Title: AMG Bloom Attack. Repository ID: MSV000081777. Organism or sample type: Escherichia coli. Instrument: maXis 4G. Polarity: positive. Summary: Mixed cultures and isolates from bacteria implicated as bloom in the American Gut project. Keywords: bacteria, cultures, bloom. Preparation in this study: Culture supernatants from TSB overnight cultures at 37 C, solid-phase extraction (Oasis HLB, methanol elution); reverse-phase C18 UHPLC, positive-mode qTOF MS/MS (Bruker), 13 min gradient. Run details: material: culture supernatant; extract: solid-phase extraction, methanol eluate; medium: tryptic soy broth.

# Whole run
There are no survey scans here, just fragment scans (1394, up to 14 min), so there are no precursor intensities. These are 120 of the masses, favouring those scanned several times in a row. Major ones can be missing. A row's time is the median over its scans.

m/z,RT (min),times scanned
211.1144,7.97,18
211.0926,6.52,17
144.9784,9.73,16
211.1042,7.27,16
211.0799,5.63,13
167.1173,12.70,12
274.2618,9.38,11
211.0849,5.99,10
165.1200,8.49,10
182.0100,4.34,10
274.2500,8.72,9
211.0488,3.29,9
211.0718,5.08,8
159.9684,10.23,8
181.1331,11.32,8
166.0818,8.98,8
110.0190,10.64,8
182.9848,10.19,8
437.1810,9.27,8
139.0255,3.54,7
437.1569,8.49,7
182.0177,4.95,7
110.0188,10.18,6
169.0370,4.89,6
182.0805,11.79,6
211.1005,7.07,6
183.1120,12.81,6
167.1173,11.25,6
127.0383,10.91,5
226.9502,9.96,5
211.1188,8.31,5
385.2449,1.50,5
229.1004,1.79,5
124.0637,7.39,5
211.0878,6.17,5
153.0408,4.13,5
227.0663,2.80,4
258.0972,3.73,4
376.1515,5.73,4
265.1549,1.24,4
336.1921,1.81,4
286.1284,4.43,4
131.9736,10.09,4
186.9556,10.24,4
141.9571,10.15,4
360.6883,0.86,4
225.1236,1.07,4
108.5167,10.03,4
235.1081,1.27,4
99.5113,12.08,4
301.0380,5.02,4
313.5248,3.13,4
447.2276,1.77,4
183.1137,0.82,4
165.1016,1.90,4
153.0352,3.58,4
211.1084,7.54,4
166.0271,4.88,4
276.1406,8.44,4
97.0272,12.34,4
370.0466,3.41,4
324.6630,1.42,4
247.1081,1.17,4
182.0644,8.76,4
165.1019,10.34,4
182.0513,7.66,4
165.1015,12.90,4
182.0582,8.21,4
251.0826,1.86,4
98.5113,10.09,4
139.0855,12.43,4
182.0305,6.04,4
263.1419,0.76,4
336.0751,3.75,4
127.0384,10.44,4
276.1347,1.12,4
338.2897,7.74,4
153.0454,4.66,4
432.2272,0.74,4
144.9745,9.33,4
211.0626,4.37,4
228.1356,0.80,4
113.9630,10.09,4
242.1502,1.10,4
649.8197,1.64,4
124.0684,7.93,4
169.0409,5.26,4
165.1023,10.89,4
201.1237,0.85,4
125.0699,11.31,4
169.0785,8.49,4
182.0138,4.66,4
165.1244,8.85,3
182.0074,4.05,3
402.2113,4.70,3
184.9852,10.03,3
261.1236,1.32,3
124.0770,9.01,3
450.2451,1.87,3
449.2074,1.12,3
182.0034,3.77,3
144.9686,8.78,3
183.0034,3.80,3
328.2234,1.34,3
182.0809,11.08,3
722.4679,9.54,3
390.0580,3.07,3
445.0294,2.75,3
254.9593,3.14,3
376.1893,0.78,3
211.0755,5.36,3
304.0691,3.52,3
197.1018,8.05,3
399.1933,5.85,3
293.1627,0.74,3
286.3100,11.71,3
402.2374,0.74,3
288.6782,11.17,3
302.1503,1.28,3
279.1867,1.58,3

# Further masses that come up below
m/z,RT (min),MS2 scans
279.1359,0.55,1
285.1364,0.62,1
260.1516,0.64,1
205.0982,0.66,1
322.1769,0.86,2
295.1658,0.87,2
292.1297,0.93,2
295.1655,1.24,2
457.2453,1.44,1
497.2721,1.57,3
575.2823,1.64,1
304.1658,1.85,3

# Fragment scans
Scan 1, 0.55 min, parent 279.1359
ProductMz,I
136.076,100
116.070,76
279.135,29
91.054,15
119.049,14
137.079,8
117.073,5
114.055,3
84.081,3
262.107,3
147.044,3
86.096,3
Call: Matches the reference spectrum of tyrosyl-proline. Formula C14H18N2O4, ion [M+H]+, structure NC(Cc1ccc(O)cc1)C(=O)N1CCCC1C(=O)O. A positional isomer or stereoisomer could give the same spectrum. (Organic acids and derivatives / Carboxylic acids and derivatives).
Annotated peaks:
  84.081: C5H10N+ (C9H9NO4 lost)
  86.096: C5H12N+ (C9H7NO4 lost)
  91.054: C7H7+ benzyl/tropylium
  114.055: C5H8NO2+ (C9H11NO2 lost)
  116.070: C5H10NO2+ (C9H9NO2 lost)
  119.049: C8H7O+ (C6H12N2O3 lost)
  136.076: C8H10NO+ tyrosine immonium
  147.044: C9H7O2+ (C5H12N2O2 lost)
  262.107: C14H16NO4+ (NH3 lost)
  279.135: C14H19N2O4+ (precursor)

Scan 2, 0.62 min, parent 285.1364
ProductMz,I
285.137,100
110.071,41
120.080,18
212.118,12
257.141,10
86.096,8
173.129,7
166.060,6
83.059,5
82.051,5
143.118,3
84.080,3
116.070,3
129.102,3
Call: Tentatively CYCLO(-HIS-PHE), O=C1NC(Cc2cnc[nH]2)C(=O)NC1Cc1ccccc1 or a related isomer (C15H16N4O2, [M+H]+). Class: Carboxylic acids and derivatives.
Annotated peaks:
  83.059: C4H7N2+
  84.080: C5H10N+
  86.096: C5H12N+ (C10H5N3O2 lost)
  110.071: C5H8N3+ (C10H9NO2 lost)
  116.070: C5H10NO2+ (C10H7N3 lost)
  120.080: C8H10N+ (C7H7N3O2 lost)
  166.060: C7H8N3O2+ (C8H9N lost)
  212.118: C13H14N3+ (C2H3NO2 lost)
  257.141: C14H17N4O+ (CO lost)
  285.137: C15H17N4O2+ (precursor)

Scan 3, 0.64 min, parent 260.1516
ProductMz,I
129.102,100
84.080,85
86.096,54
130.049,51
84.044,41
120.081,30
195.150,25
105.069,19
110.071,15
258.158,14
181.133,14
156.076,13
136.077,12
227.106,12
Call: Tentatively 1,N6-Hydroxy-epoxyoctenal-adenine, CCCCCC(O)c1cnc2c3[nH]cnc3ncn12 or a related isomer (C13H17N5O, [M+H]+). This spectrum alone may not be enough to confirm it.
Possible structures for C13H17N5O [M+H]+ (probability):
  1,N6-Hydroxy-epoxyoctenal-adenine, CCCCCC(O)c1cnc2c3[nH]cnc3ncn12, p=44%
  not listed, p=56%
Annotated peaks:
  84.044: C4H6NO+ (C9H12N4 lost)
  84.080: C5H10N+ (C8H8N4O lost)
  86.096: C5H12N+ (C8H6N4O lost)
  105.069: C8H9+ (C5H9N5O lost)
  110.071: C5H8N3+ (C8H10N2O lost)
  120.081: C8H10N+ (C5H8N4O lost)
  129.102: C6H13N2O+ (C7H5N3 lost)

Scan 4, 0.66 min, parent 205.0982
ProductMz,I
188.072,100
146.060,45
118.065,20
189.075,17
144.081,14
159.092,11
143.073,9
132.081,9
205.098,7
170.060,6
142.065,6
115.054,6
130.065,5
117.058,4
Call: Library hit: Tryptophan; C11H12N2O2; [M+H]+; NC(Cc1c[nH]c2ccccc12)C(=O)O. Alternative with the same formula: O=C(O)CNCc1c[nH]c2ccccc12. Belongs to Indoles and derivatives.
Annotated peaks:
  115.054: C9H7+ (C2H6N2O2 lost)
  118.065: C8H8N+ (C3H5NO2 lost)
  130.065: C9H8N+ (C2H5NO2 lost)
  132.081: C9H10N+ (C2H3NO2 lost)
  142.065: C10H8N+ (CH5NO2 lost)
  144.081: C10H10N+ (CH3NO2 lost)
  146.060: C9H8NO+ (C2H5NO lost)
  159.092: C10H11N2+ (CH2O2 lost)
  170.060: C11H8NO+ (H2O + NH3 lost)
  188.072: C11H10NO2+ (NH3 lost)
  205.098: C11H13N2O2+ (precursor)

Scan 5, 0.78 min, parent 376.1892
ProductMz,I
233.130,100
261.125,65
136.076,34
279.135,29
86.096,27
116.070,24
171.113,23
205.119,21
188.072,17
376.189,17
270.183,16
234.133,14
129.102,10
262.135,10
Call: Tentatively Pro-Tyr-Pro, O=C(NC(Cc1ccc(O)cc1)C(=O)N1CCCC1C(=O)O)C1CCCN1 or a related isomer (C19H25N3O5, [M+H]+).
Annotated peaks:
  86.096: C5H12N+
  116.070: C5H10NO2+
  129.102: C6H13N2O+
  136.076: C8H10NO+
  171.113: C8H15N2O2+
  205.119: C8H17N2O4+ (C11H9NO lost)
  262.135: C17H16N3+
  279.135: C14H19N2O4+ (C5H7NO lost)
  376.189: C19H26N3O5+ (precursor)

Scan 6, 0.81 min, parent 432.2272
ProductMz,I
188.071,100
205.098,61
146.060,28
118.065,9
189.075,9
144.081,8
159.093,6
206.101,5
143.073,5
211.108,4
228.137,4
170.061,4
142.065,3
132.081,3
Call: Tentatively CC(C)CC(NC(=O)C(N)CC(N)=O)C(=O)NC(Cc1c[nH]c2ccccc12)C(=O)O or a related isomer (C21H29N5O5, [M+H]+). Class: Polypeptides.
Possible structures for C21H29N5O5 [M+H]+ (probability):
  CC(C)CC(NC(=O)C(N)CC(N)=O)C(=O)NC(Cc1c[nH]c2ccccc12)C(=O)O, p=23%
  CCC(C)C(NC(=O)C(N)CC(N)=O)C(=O)NC(Cc1c[nH]c2ccccc12)C(=O)O, p=7%
  not listed, p=70%
Annotated peaks:
  118.065: C8H8N+
  144.081: C10H10N+
  146.060: C9H8NO+
  159.093: C10H11N2+
  188.071: C11H10NO2+
  205.098: C11H13N2O2+
  211.108: C10H15N2O3+

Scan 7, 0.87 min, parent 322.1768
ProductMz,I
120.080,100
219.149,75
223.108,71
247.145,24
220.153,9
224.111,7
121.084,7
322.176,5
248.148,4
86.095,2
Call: [M+H]+ of C16H23N3O4; probably Val-Phe-Gly, CC(C)C(N)C(=O)NC(Cc1ccccc1)C(=O)NCC(=O)O or a near isomer. Class: Polypeptides.
Annotated peaks:
  120.080: C8H10N+
  219.149: C13H19N2O+ (C3H5NO3 lost)
  223.108: C11H15N2O3+ (C5H9NO lost)
  247.145: C14H19N2O2+ (C2H5NO2 lost)
  322.176: C16H24N3O4+ (precursor)

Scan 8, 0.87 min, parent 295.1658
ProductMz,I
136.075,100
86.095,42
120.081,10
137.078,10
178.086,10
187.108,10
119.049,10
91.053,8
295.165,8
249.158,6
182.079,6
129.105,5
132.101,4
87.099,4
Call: [M+H]+ of C15H22N2O4; probably Ile-Tyr, CCC(C)C(N)C(=O)NC(Cc1ccc(O)cc1)C(=O)O or a near isomer. Class: Carboxylic acids and derivatives.
Annotated peaks:
  86.095: C5H12N+
  91.053: C7H7+
  119.049: C8H7O+ (C7H16N2O3 lost)
  120.081: C8H10N+ (C7H13NO4 lost)
  136.075: C8H10NO+ (C7H13NO3 lost)
  178.086: C10H12NO2+ (C5H11NO2 lost)
  182.079: C9H12NO3+ (C6H11NO lost)
  187.108: C8H15N2O3+ (C7H8O lost)
  249.158: C14H21N2O2+ (CH2O2 lost)
  295.165: C15H23N2O4+ (precursor)

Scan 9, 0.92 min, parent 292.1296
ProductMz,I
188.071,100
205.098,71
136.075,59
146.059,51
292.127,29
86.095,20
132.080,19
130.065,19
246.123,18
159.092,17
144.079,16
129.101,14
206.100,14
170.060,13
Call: [M+H]+ of C14H17N3O4; probably NC(CO)C(=O)NC(Cc1c[nH]c2ccccc12)C(=O)O or a near isomer. Class: Carboxylic acids and derivatives.
Annotated peaks:
  86.095: C5H12N+
  129.101: C6H13N2O+ (C8H5NO3 lost)
  130.065: C9H8N+ (C5H10N2O4 lost)
  132.080: C9H10N+ (C5H8N2O4 lost)
  136.075: C8H10NO+ (C6H8N2O3 lost)
  144.079: C10H10N+ (C4H8N2O4 lost)
  146.059: C9H8NO+ (C5H10N2O3 lost)
  159.092: C10H11N2+ (C4H7NO4 lost)
  170.060: C11H8NO+ (C3H10N2O3 lost)
  188.071: C11H10NO2+ (C3H8N2O2 lost)
  205.098: C11H13N2O2+ (C3H5NO2 lost)
  246.123: C13H16N3O2+ (CH2O2 lost)
  292.127: C14H18N3O4+ (precursor)

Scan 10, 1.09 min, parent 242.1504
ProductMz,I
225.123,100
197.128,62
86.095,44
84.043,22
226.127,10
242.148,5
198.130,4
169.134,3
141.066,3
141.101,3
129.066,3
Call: Tentatively CC(C)CC1NC(=O)C(CCC(N)=O)NC1=O or a related isomer (C11H19N3O3, [M+H]+). Class: Carboxylic acids and derivatives.
Annotated peaks:
  84.043: C4H6NO+ (C7H14N2O2 lost)
  86.095: C5H12N+ (C6H8N2O3 lost)
  197.128: C10H17N2O2+ (CH3NO lost)
  225.123: C11H17N2O3+ (NH3 lost)
  242.148: C11H20N3O3+ (precursor)

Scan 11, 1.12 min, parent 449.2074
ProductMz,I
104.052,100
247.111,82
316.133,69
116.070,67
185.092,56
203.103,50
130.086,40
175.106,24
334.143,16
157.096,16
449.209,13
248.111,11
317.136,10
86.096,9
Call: [M+H]+ of C18H32N4O7S; probably CSCCC(NC(=O)C(NC(=O)C(N)C(C)O)C(C)O)C(=O)N1CCCC1C(=O)O or a near isomer. Class: Carboxylic acids and derivatives.
Annotated peaks:
  86.096: C5H12N+
  104.052: C4H10NS+
  116.070: C5H10NO2+
  130.086: C6H12NO2+
  157.096: C7H13N2O2+
  175.106: C7H15N2O3+
  185.092: C8H13N2O3+
  203.103: C8H15N2O4+
  247.111: C10H19N2O3S+
  316.133: C13H22N3O4S+ (C5H11NO3 lost)
  334.143: C13H24N3O5S+ (C5H9NO2 lost)
  449.209: C18H33N4O7S+ (precursor)

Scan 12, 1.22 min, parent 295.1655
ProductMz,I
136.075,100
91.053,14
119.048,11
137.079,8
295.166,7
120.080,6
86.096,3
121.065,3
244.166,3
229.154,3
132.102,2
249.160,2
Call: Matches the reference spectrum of H-Tyr-Leu-OH. Formula C15H22N2O4, ion [M+H]+, structure CC(C)CC(NC(=O)C(N)Cc1ccc(O)cc1)C(=O)O. The spectrum does not separate it from H-Tyr-Ile-OH (CCC(C)C(NC(=O)C(N)Cc1ccc(O)cc1)C(=O)O). (Carboxylic acids and derivatives).
Annotated peaks:
  86.096: C5H12N+
  91.053: C7H7+
  119.048: C8H7O+ (C7H16N2O3 lost)
  121.065: C8H9O+ (C7H14N2O3 lost)
  132.102: C6H14NO2+ (C9H9NO2 lost)
  136.075: C8H10NO+ (C7H13NO3 lost)
  249.160: C14H21N2O2+ (CH2O2 lost)
  295.166: C15H23N2O4+ (precursor)

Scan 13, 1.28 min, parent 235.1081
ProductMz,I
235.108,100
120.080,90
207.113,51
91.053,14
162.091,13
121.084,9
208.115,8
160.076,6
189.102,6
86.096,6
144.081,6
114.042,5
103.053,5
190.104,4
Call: [M+H]+ of C12H14N2O3; probably CYCLO(-PHE-SER), O=C1NC(Cc2ccccc2)C(=O)NC1CO or a near isomer. Class: Carboxylic acids and derivatives.
Annotated peaks:
  91.053: C7H7+ (C5H8N2O3 lost)
  103.053: C8H7+ (C4H8N2O3 lost)
  120.080: C8H10N+ (C4H5NO3 lost)
  144.081: C10H10N+ (C2H5NO3 lost)
  160.076: C10H10NO+ (C2H5NO2 lost)
  162.091: C10H12NO+ (C2H3NO2 lost)
  189.102: C11H13N2O+ (CH2O2 lost)
  207.113: C11H15N2O2+ (CO lost)
  235.108: C12H15N2O3+ (precursor)

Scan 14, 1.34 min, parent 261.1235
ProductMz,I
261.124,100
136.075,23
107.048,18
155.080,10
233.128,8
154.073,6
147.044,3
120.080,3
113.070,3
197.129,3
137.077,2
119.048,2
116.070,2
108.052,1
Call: Level 3: C14H16N2O3 | [M+H]+ | cyclo(tyrosyl-prolyl) or isomer | O=C1C(Cc2ccc(O)cc2)N=C(O)C2CCCN12. (Organic acids and derivatives / Carboxylic acids and derivatives).
Annotated peaks:
  107.048: C7H7O+ (C7H10N2O2 lost)
  113.070: C5H9N2O+ (C9H8O2 lost)
  119.048: C8H7O+ (C6H10N2O2 lost)
  136.075: C8H10NO+ (C6H7NO2 lost)
  147.044: C9H7O2+ (C5H10N2O lost)
  155.080: C7H11N2O2+ (C7H6O lost)
  233.128: C13H17N2O2+ (CO lost)
  261.124: C14H17N2O3+ (precursor)

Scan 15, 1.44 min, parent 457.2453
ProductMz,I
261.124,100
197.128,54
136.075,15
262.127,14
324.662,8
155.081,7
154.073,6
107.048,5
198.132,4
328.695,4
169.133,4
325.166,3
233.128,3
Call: Tentatively Mabetailiamide, CC(C)C1NC(=O)C2CCCN2C(=O)C(Cc2ccc(O)cc2)NC(=O)C2CCCN2C1=O or a related isomer (C24H32N4O5, [M+H]+). Class: Carboxylic acids and derivatives.
Annotated peaks:
  136.075: C8H10NO+
  155.081: C7H11N2O2+
  197.128: C10H17N2O2+
  261.124: C14H17N2O3+ (C10H16N2O2 lost)

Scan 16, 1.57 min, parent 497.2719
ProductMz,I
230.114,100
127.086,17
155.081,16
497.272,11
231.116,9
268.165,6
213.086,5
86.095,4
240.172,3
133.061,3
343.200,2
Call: Tentatively CCC(C)C(NC(=O)C1CCCN1C(=O)CN)C(=O)N1CCCC1C(=O)NC(CC(N)=O)C(=O)O or a related isomer (C22H36N6O7, [M+H]+). Class: Polypeptides.
Annotated peaks:
  86.095: C5H12N+
  127.086: C6H11N2O+
  155.081: C7H11N2O2+
  230.114: C9H16N3O4+
  268.165: C13H22N3O3+
  497.272: C22H37N6O7+ (precursor)

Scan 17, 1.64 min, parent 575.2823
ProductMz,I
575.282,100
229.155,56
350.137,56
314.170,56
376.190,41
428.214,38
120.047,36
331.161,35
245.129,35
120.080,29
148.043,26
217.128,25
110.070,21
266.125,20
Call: Tentatively NC(=O)CCC(NC(=O)C1CCCN1C(=O)C1CCCN1C(=O)C(N)Cc1ccccc1)C(=O)NC(CO)C(=O)O or a related isomer (C27H38N6O8, [M+H]+). Class: Polypeptides. A better scan would help confirm this.
Annotated peaks:
  110.070: C5H8N3+
  120.080: C8H10N+
  217.128: C8H17N4O3+
  229.155: C11H21N2O3+
  245.129: C14H17N2O2+
  314.170: C14H24N3O5+
  376.190: C24H26NO3+ (C3H13N5O5 lost)
  575.282: C27H39N6O8+ (precursor)

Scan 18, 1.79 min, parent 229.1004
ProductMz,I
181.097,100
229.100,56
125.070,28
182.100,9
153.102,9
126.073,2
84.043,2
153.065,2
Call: Tentatively cyclo(methionylpropyl), CSCCC1NC(=O)C2CCCN2C1=O or a related isomer (C10H16N2O2S, [M+H]+).
Annotated peaks:
  125.070: C6H9N2O+ (C4H8OS lost)
  153.102: C8H13N2O+ (C2H4OS lost)
  181.097: C9H13N2O2+ (CH4S lost)
  229.100: C10H17N2O2S+ (precursor)

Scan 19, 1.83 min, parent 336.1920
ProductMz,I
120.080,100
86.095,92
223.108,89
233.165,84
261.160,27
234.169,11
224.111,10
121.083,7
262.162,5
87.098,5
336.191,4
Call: Tentatively Leu-Phe-Gly, CC(C)CC(N)C(=O)NC(Cc1ccccc1)C(=O)NCC(=O)O or a related isomer (C17H25N3O4, [M+H]+). Class: Polypeptides.
Possible structures for C17H25N3O4 [M+H]+ (probability):
  Leu-Phe-Gly, CC(C)CC(N)C(=O)NC(Cc1ccccc1)C(=O)NCC(=O)O, p=38%
  Ile-Phe-Gly, CCC(C)C(N)C(=O)NC(Cc1ccccc1)C(=O)NCC(=O)O, p=7%
  not listed, p=55%
Annotated peaks:
  86.095: C5H12N+
  120.080: C8H10N+
  223.108: C11H15N2O3+ (C6H11NO lost)
  233.165: C14H21N2O+ (C3H5NO3 lost)
  261.160: C15H21N2O2+ (C2H5NO2 lost)
  336.191: C17H26N3O4+ (precursor)

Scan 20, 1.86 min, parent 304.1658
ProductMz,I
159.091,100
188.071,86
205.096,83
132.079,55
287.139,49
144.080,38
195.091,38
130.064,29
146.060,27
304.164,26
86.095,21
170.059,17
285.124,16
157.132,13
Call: Tentatively tryptophylvaline, CC(C)C(NC(=O)C(N)Cc1c[nH]c2ccccc12)C(=O)O or a related isomer (C16H21N3O3, [M+H]+). Class: Carboxylic acids and derivatives.
Annotated peaks:
  86.095: C5H12N+
  130.064: C9H8N+ (C7H14N2O3 lost)
  132.079: C9H10N+ (C7H12N2O3 lost)
  144.080: C10H10N+ (C6H12N2O3 lost)
  146.060: C9H8NO+ (C7H14N2O2 lost)
  157.132: C8H17N2O+ (C8H5NO2 lost)
  159.091: C10H11N2+ (C6H11NO3 lost)
  170.059: C11H8NO+ (C5H14N2O2 lost)
  188.071: C11H10NO2+ (C5H12N2O lost)
  195.091: C13H11N2+
  205.096: C11H13N2O2+ (C5H9NO lost)
  287.139: C16H19N2O3+ (NH3 lost)
  304.164: C16H22N3O3+ (precursor)

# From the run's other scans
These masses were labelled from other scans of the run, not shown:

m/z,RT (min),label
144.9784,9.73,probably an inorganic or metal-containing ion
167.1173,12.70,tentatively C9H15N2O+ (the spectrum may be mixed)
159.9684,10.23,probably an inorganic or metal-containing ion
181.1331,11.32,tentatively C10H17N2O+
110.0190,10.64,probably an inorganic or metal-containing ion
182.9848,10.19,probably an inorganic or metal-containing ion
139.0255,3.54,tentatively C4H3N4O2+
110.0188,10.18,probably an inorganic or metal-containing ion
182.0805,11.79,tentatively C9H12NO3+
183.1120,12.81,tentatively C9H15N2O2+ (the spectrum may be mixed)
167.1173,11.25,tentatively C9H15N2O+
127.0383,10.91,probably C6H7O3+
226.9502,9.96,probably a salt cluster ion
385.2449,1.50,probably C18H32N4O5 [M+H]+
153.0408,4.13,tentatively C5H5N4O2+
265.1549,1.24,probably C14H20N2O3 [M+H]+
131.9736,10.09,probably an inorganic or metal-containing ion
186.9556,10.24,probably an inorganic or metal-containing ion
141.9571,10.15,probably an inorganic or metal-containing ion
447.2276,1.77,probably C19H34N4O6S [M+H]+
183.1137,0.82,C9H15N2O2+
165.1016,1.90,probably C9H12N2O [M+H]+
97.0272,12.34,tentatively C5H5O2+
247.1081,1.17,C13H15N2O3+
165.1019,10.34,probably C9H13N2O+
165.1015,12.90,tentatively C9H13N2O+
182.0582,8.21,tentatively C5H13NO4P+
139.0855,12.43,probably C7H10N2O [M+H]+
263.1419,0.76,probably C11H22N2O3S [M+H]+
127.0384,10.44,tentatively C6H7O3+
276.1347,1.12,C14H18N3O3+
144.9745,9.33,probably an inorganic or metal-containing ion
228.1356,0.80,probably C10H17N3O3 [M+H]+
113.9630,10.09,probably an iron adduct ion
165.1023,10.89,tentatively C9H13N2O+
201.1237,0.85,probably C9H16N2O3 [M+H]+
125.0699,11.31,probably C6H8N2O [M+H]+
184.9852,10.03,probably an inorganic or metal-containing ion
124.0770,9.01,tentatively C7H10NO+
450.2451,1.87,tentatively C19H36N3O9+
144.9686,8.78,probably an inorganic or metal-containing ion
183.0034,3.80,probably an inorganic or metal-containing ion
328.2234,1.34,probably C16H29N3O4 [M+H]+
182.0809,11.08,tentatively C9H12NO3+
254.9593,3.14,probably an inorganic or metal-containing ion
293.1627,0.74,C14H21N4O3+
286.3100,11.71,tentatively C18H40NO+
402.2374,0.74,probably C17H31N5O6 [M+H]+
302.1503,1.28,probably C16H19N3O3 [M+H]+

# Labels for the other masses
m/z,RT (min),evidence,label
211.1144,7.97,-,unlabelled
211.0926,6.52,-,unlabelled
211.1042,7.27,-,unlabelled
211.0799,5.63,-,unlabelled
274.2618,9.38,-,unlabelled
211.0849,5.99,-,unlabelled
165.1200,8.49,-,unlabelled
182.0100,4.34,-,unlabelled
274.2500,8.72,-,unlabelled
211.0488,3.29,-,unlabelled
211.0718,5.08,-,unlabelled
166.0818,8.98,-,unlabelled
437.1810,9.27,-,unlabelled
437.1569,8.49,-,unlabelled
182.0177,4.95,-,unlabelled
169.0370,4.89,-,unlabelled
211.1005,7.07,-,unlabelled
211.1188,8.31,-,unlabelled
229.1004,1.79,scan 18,"tentatively cyclo(methionylpropyl) or an isomer, C10H16N2O2S [M+H]+"
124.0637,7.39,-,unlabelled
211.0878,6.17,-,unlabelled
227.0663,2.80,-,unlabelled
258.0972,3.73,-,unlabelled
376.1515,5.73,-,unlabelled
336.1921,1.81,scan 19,"tentatively Leu-Phe-Gly or an isomer, C17H25N3O4 [M+H]+"
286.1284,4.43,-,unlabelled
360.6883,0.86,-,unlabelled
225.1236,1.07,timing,probably [M+H-NH3]+ of the molecule that gives 242.1502 (tentatively CC(C)CC1NC(=O)C(CCC(N)=O)NC1=O or an isomer)
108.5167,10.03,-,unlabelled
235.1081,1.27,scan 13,"likely CYCLO(-PHE-SER) or an isomer, C12H14N2O3 [M+H]+"
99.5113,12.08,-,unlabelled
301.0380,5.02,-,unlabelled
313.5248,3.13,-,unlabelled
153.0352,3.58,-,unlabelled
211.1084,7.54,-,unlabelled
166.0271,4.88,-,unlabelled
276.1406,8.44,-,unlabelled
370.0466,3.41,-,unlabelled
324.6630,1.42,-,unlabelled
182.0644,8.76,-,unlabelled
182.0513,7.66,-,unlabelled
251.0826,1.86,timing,probably [M+Na]+ of the molecule that gives 229.1004 (tentatively cyclo(methionylpropyl) or an isomer)
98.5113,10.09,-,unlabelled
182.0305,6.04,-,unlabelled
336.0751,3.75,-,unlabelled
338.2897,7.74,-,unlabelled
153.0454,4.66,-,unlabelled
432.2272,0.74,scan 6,"tentatively CC(C)CC(NC(=O)C(N)CC(N)=O)C(=O)NC(Cc1c[nH]c2ccccc12)C(=O)O or an isomer, C21H29N5O5 [M+H]+"
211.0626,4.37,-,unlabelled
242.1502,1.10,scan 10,"tentatively CC(C)CC1NC(=O)C(CCC(N)=O)NC1=O or an isomer, C11H19N3O3 [M+H]+"
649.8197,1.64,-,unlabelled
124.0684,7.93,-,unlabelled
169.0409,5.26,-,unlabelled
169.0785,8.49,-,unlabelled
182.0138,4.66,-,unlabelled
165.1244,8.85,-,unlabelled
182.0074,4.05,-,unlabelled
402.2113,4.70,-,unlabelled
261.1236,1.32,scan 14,"tentatively cyclo(tyrosyl-prolyl) or an isomer, C14H16N2O3 [M+H]+"
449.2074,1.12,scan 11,"likely CSCCC(NC(=O)C(NC(=O)C(N)C(C)O)C(C)O)C(=O)N1CCCC1C(=O)O or an isomer, C18H32N4O7S [M+H]+"
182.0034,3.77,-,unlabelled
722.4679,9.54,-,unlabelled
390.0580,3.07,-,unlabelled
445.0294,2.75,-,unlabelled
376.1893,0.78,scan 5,"tentatively Pro-Tyr-Pro or an isomer, C19H25N3O5 [M+H]+"
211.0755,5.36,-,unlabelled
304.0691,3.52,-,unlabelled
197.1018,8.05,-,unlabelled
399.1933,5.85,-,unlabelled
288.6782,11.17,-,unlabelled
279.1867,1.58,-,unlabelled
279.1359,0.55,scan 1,"putatively tyrosyl-proline, C14H18N2O4 [M+H]+"
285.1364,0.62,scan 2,"tentatively CYCLO(-HIS-PHE) or an isomer, C15H16N4O2 [M+H]+"
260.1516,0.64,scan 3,"tentatively 1,N6-Hydroxy-epoxyoctenal-adenine or an isomer, C13H17N5O [M+H]+"
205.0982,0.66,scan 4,"putatively Tryptophan or an isomer, C11H12N2O2 [M+H]+"
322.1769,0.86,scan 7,"likely Val-Phe-Gly or an isomer, C16H23N3O4 [M+H]+"
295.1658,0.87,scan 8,"likely Ile-Tyr or an isomer, C15H22N2O4 [M+H]+"
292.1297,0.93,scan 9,"likely NC(CO)C(=O)NC(Cc1c[nH]c2ccccc12)C(=O)O or an isomer, C14H17N3O4 [M+H]+"
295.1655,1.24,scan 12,"putatively H-Tyr-Leu-OH or an isomer, C15H22N2O4 [M+H]+"
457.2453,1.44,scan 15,"tentatively Mabetailiamide or an isomer, C24H32N4O5 [M+H]+"
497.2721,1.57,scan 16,"tentatively CCC(C)C(NC(=O)C1CCCN1C(=O)CN)C(=O)N1CCCC1C(=O)NC(CC(N)=O)C(=O)O or an isomer, C22H36N6O7 [M+H]+"
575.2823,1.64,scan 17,"tentatively NC(=O)CCC(NC(=O)C1CCCN1C(=O)C1CCCN1C(=O)C(N)Cc1ccccc1)C(=O)NC(CO)C(=O)O or an isomer, C27H38N6O8 [M+H]+"
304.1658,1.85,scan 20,"tentatively tryptophylvaline or an isomer, C16H21N3O3 [M+H]+"

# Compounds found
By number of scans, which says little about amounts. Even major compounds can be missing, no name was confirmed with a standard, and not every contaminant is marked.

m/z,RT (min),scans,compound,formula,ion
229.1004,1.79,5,tentatively cyclo(methionylpropyl) or an isomer,C10H16N2O2S,[M+H]+
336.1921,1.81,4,tentatively Leu-Phe-Gly or an isomer,C17H25N3O4,[M+H]+
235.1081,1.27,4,likely CYCLO(-PHE-SER) or an isomer,C12H14N2O3,[M+H]+
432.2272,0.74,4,tentatively CC(C)CC(NC(=O)C(N)CC(N)=O)C(=O)NC(Cc1c[nH]c2ccccc12)C(=O)O or an isomer,C21H29N5O5,[M+H]+
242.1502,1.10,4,tentatively CC(C)CC1NC(=O)C(CCC(N)=O)NC1=O or an isomer,C11H19N3O3,[M+H]+
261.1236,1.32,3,tentatively cyclo(tyrosyl-prolyl) or an isomer,C14H16N2O3,[M+H]+
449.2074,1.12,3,likely CSCCC(NC(=O)C(NC(=O)C(N)C(C)O)C(C)O)C(=O)N1CCCC1C(=O)O or an isomer,C18H32N4O7S,[M+H]+
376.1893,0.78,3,tentatively Pro-Tyr-Pro or an isomer,C19H25N3O5,[M+H]+
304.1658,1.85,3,tentatively tryptophylvaline or an isomer,C16H21N3O3,[M+H]+
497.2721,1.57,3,tentatively CCC(C)C(NC(=O)C1CCCN1C(=O)CN)C(=O)N1CCCC1C(=O)NC(CC(N)=O)C(=O)O or an isomer,C22H36N6O7,[M+H]+
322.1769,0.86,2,likely Val-Phe-Gly or an isomer,C16H23N3O4,[M+H]+
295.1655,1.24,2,putatively H-Tyr-Leu-OH or an isomer,C15H22N2O4,[M+H]+
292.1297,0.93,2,likely NC(CO)C(=O)NC(Cc1c[nH]c2ccccc12)C(=O)O or an isomer,C14H17N3O4,[M+H]+
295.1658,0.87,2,likely Ile-Tyr or an isomer,C15H22N2O4,[M+H]+
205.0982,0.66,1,putatively Tryptophan or an isomer,C11H12N2O2,[M+H]+
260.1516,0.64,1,"tentatively 1,N6-Hydroxy-epoxyoctenal-adenine or an isomer",C13H17N5O,[M+H]+
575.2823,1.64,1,tentatively NC(=O)CCC(NC(=O)C1CCCN1C(=O)C1CCCN1C(=O)C(N)Cc1ccccc1)C(=O)NC(CO)C(=O)O or an isomer,C27H38N6O8,[M+H]+
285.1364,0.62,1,tentatively CYCLO(-HIS-PHE) or an isomer,C15H16N4O2,[M+H]+
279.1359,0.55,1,putatively tyrosyl-proline,C14H18N2O4,[M+H]+
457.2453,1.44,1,tentatively Mabetailiamide or an isomer,C24H32N4O5,[M+H]+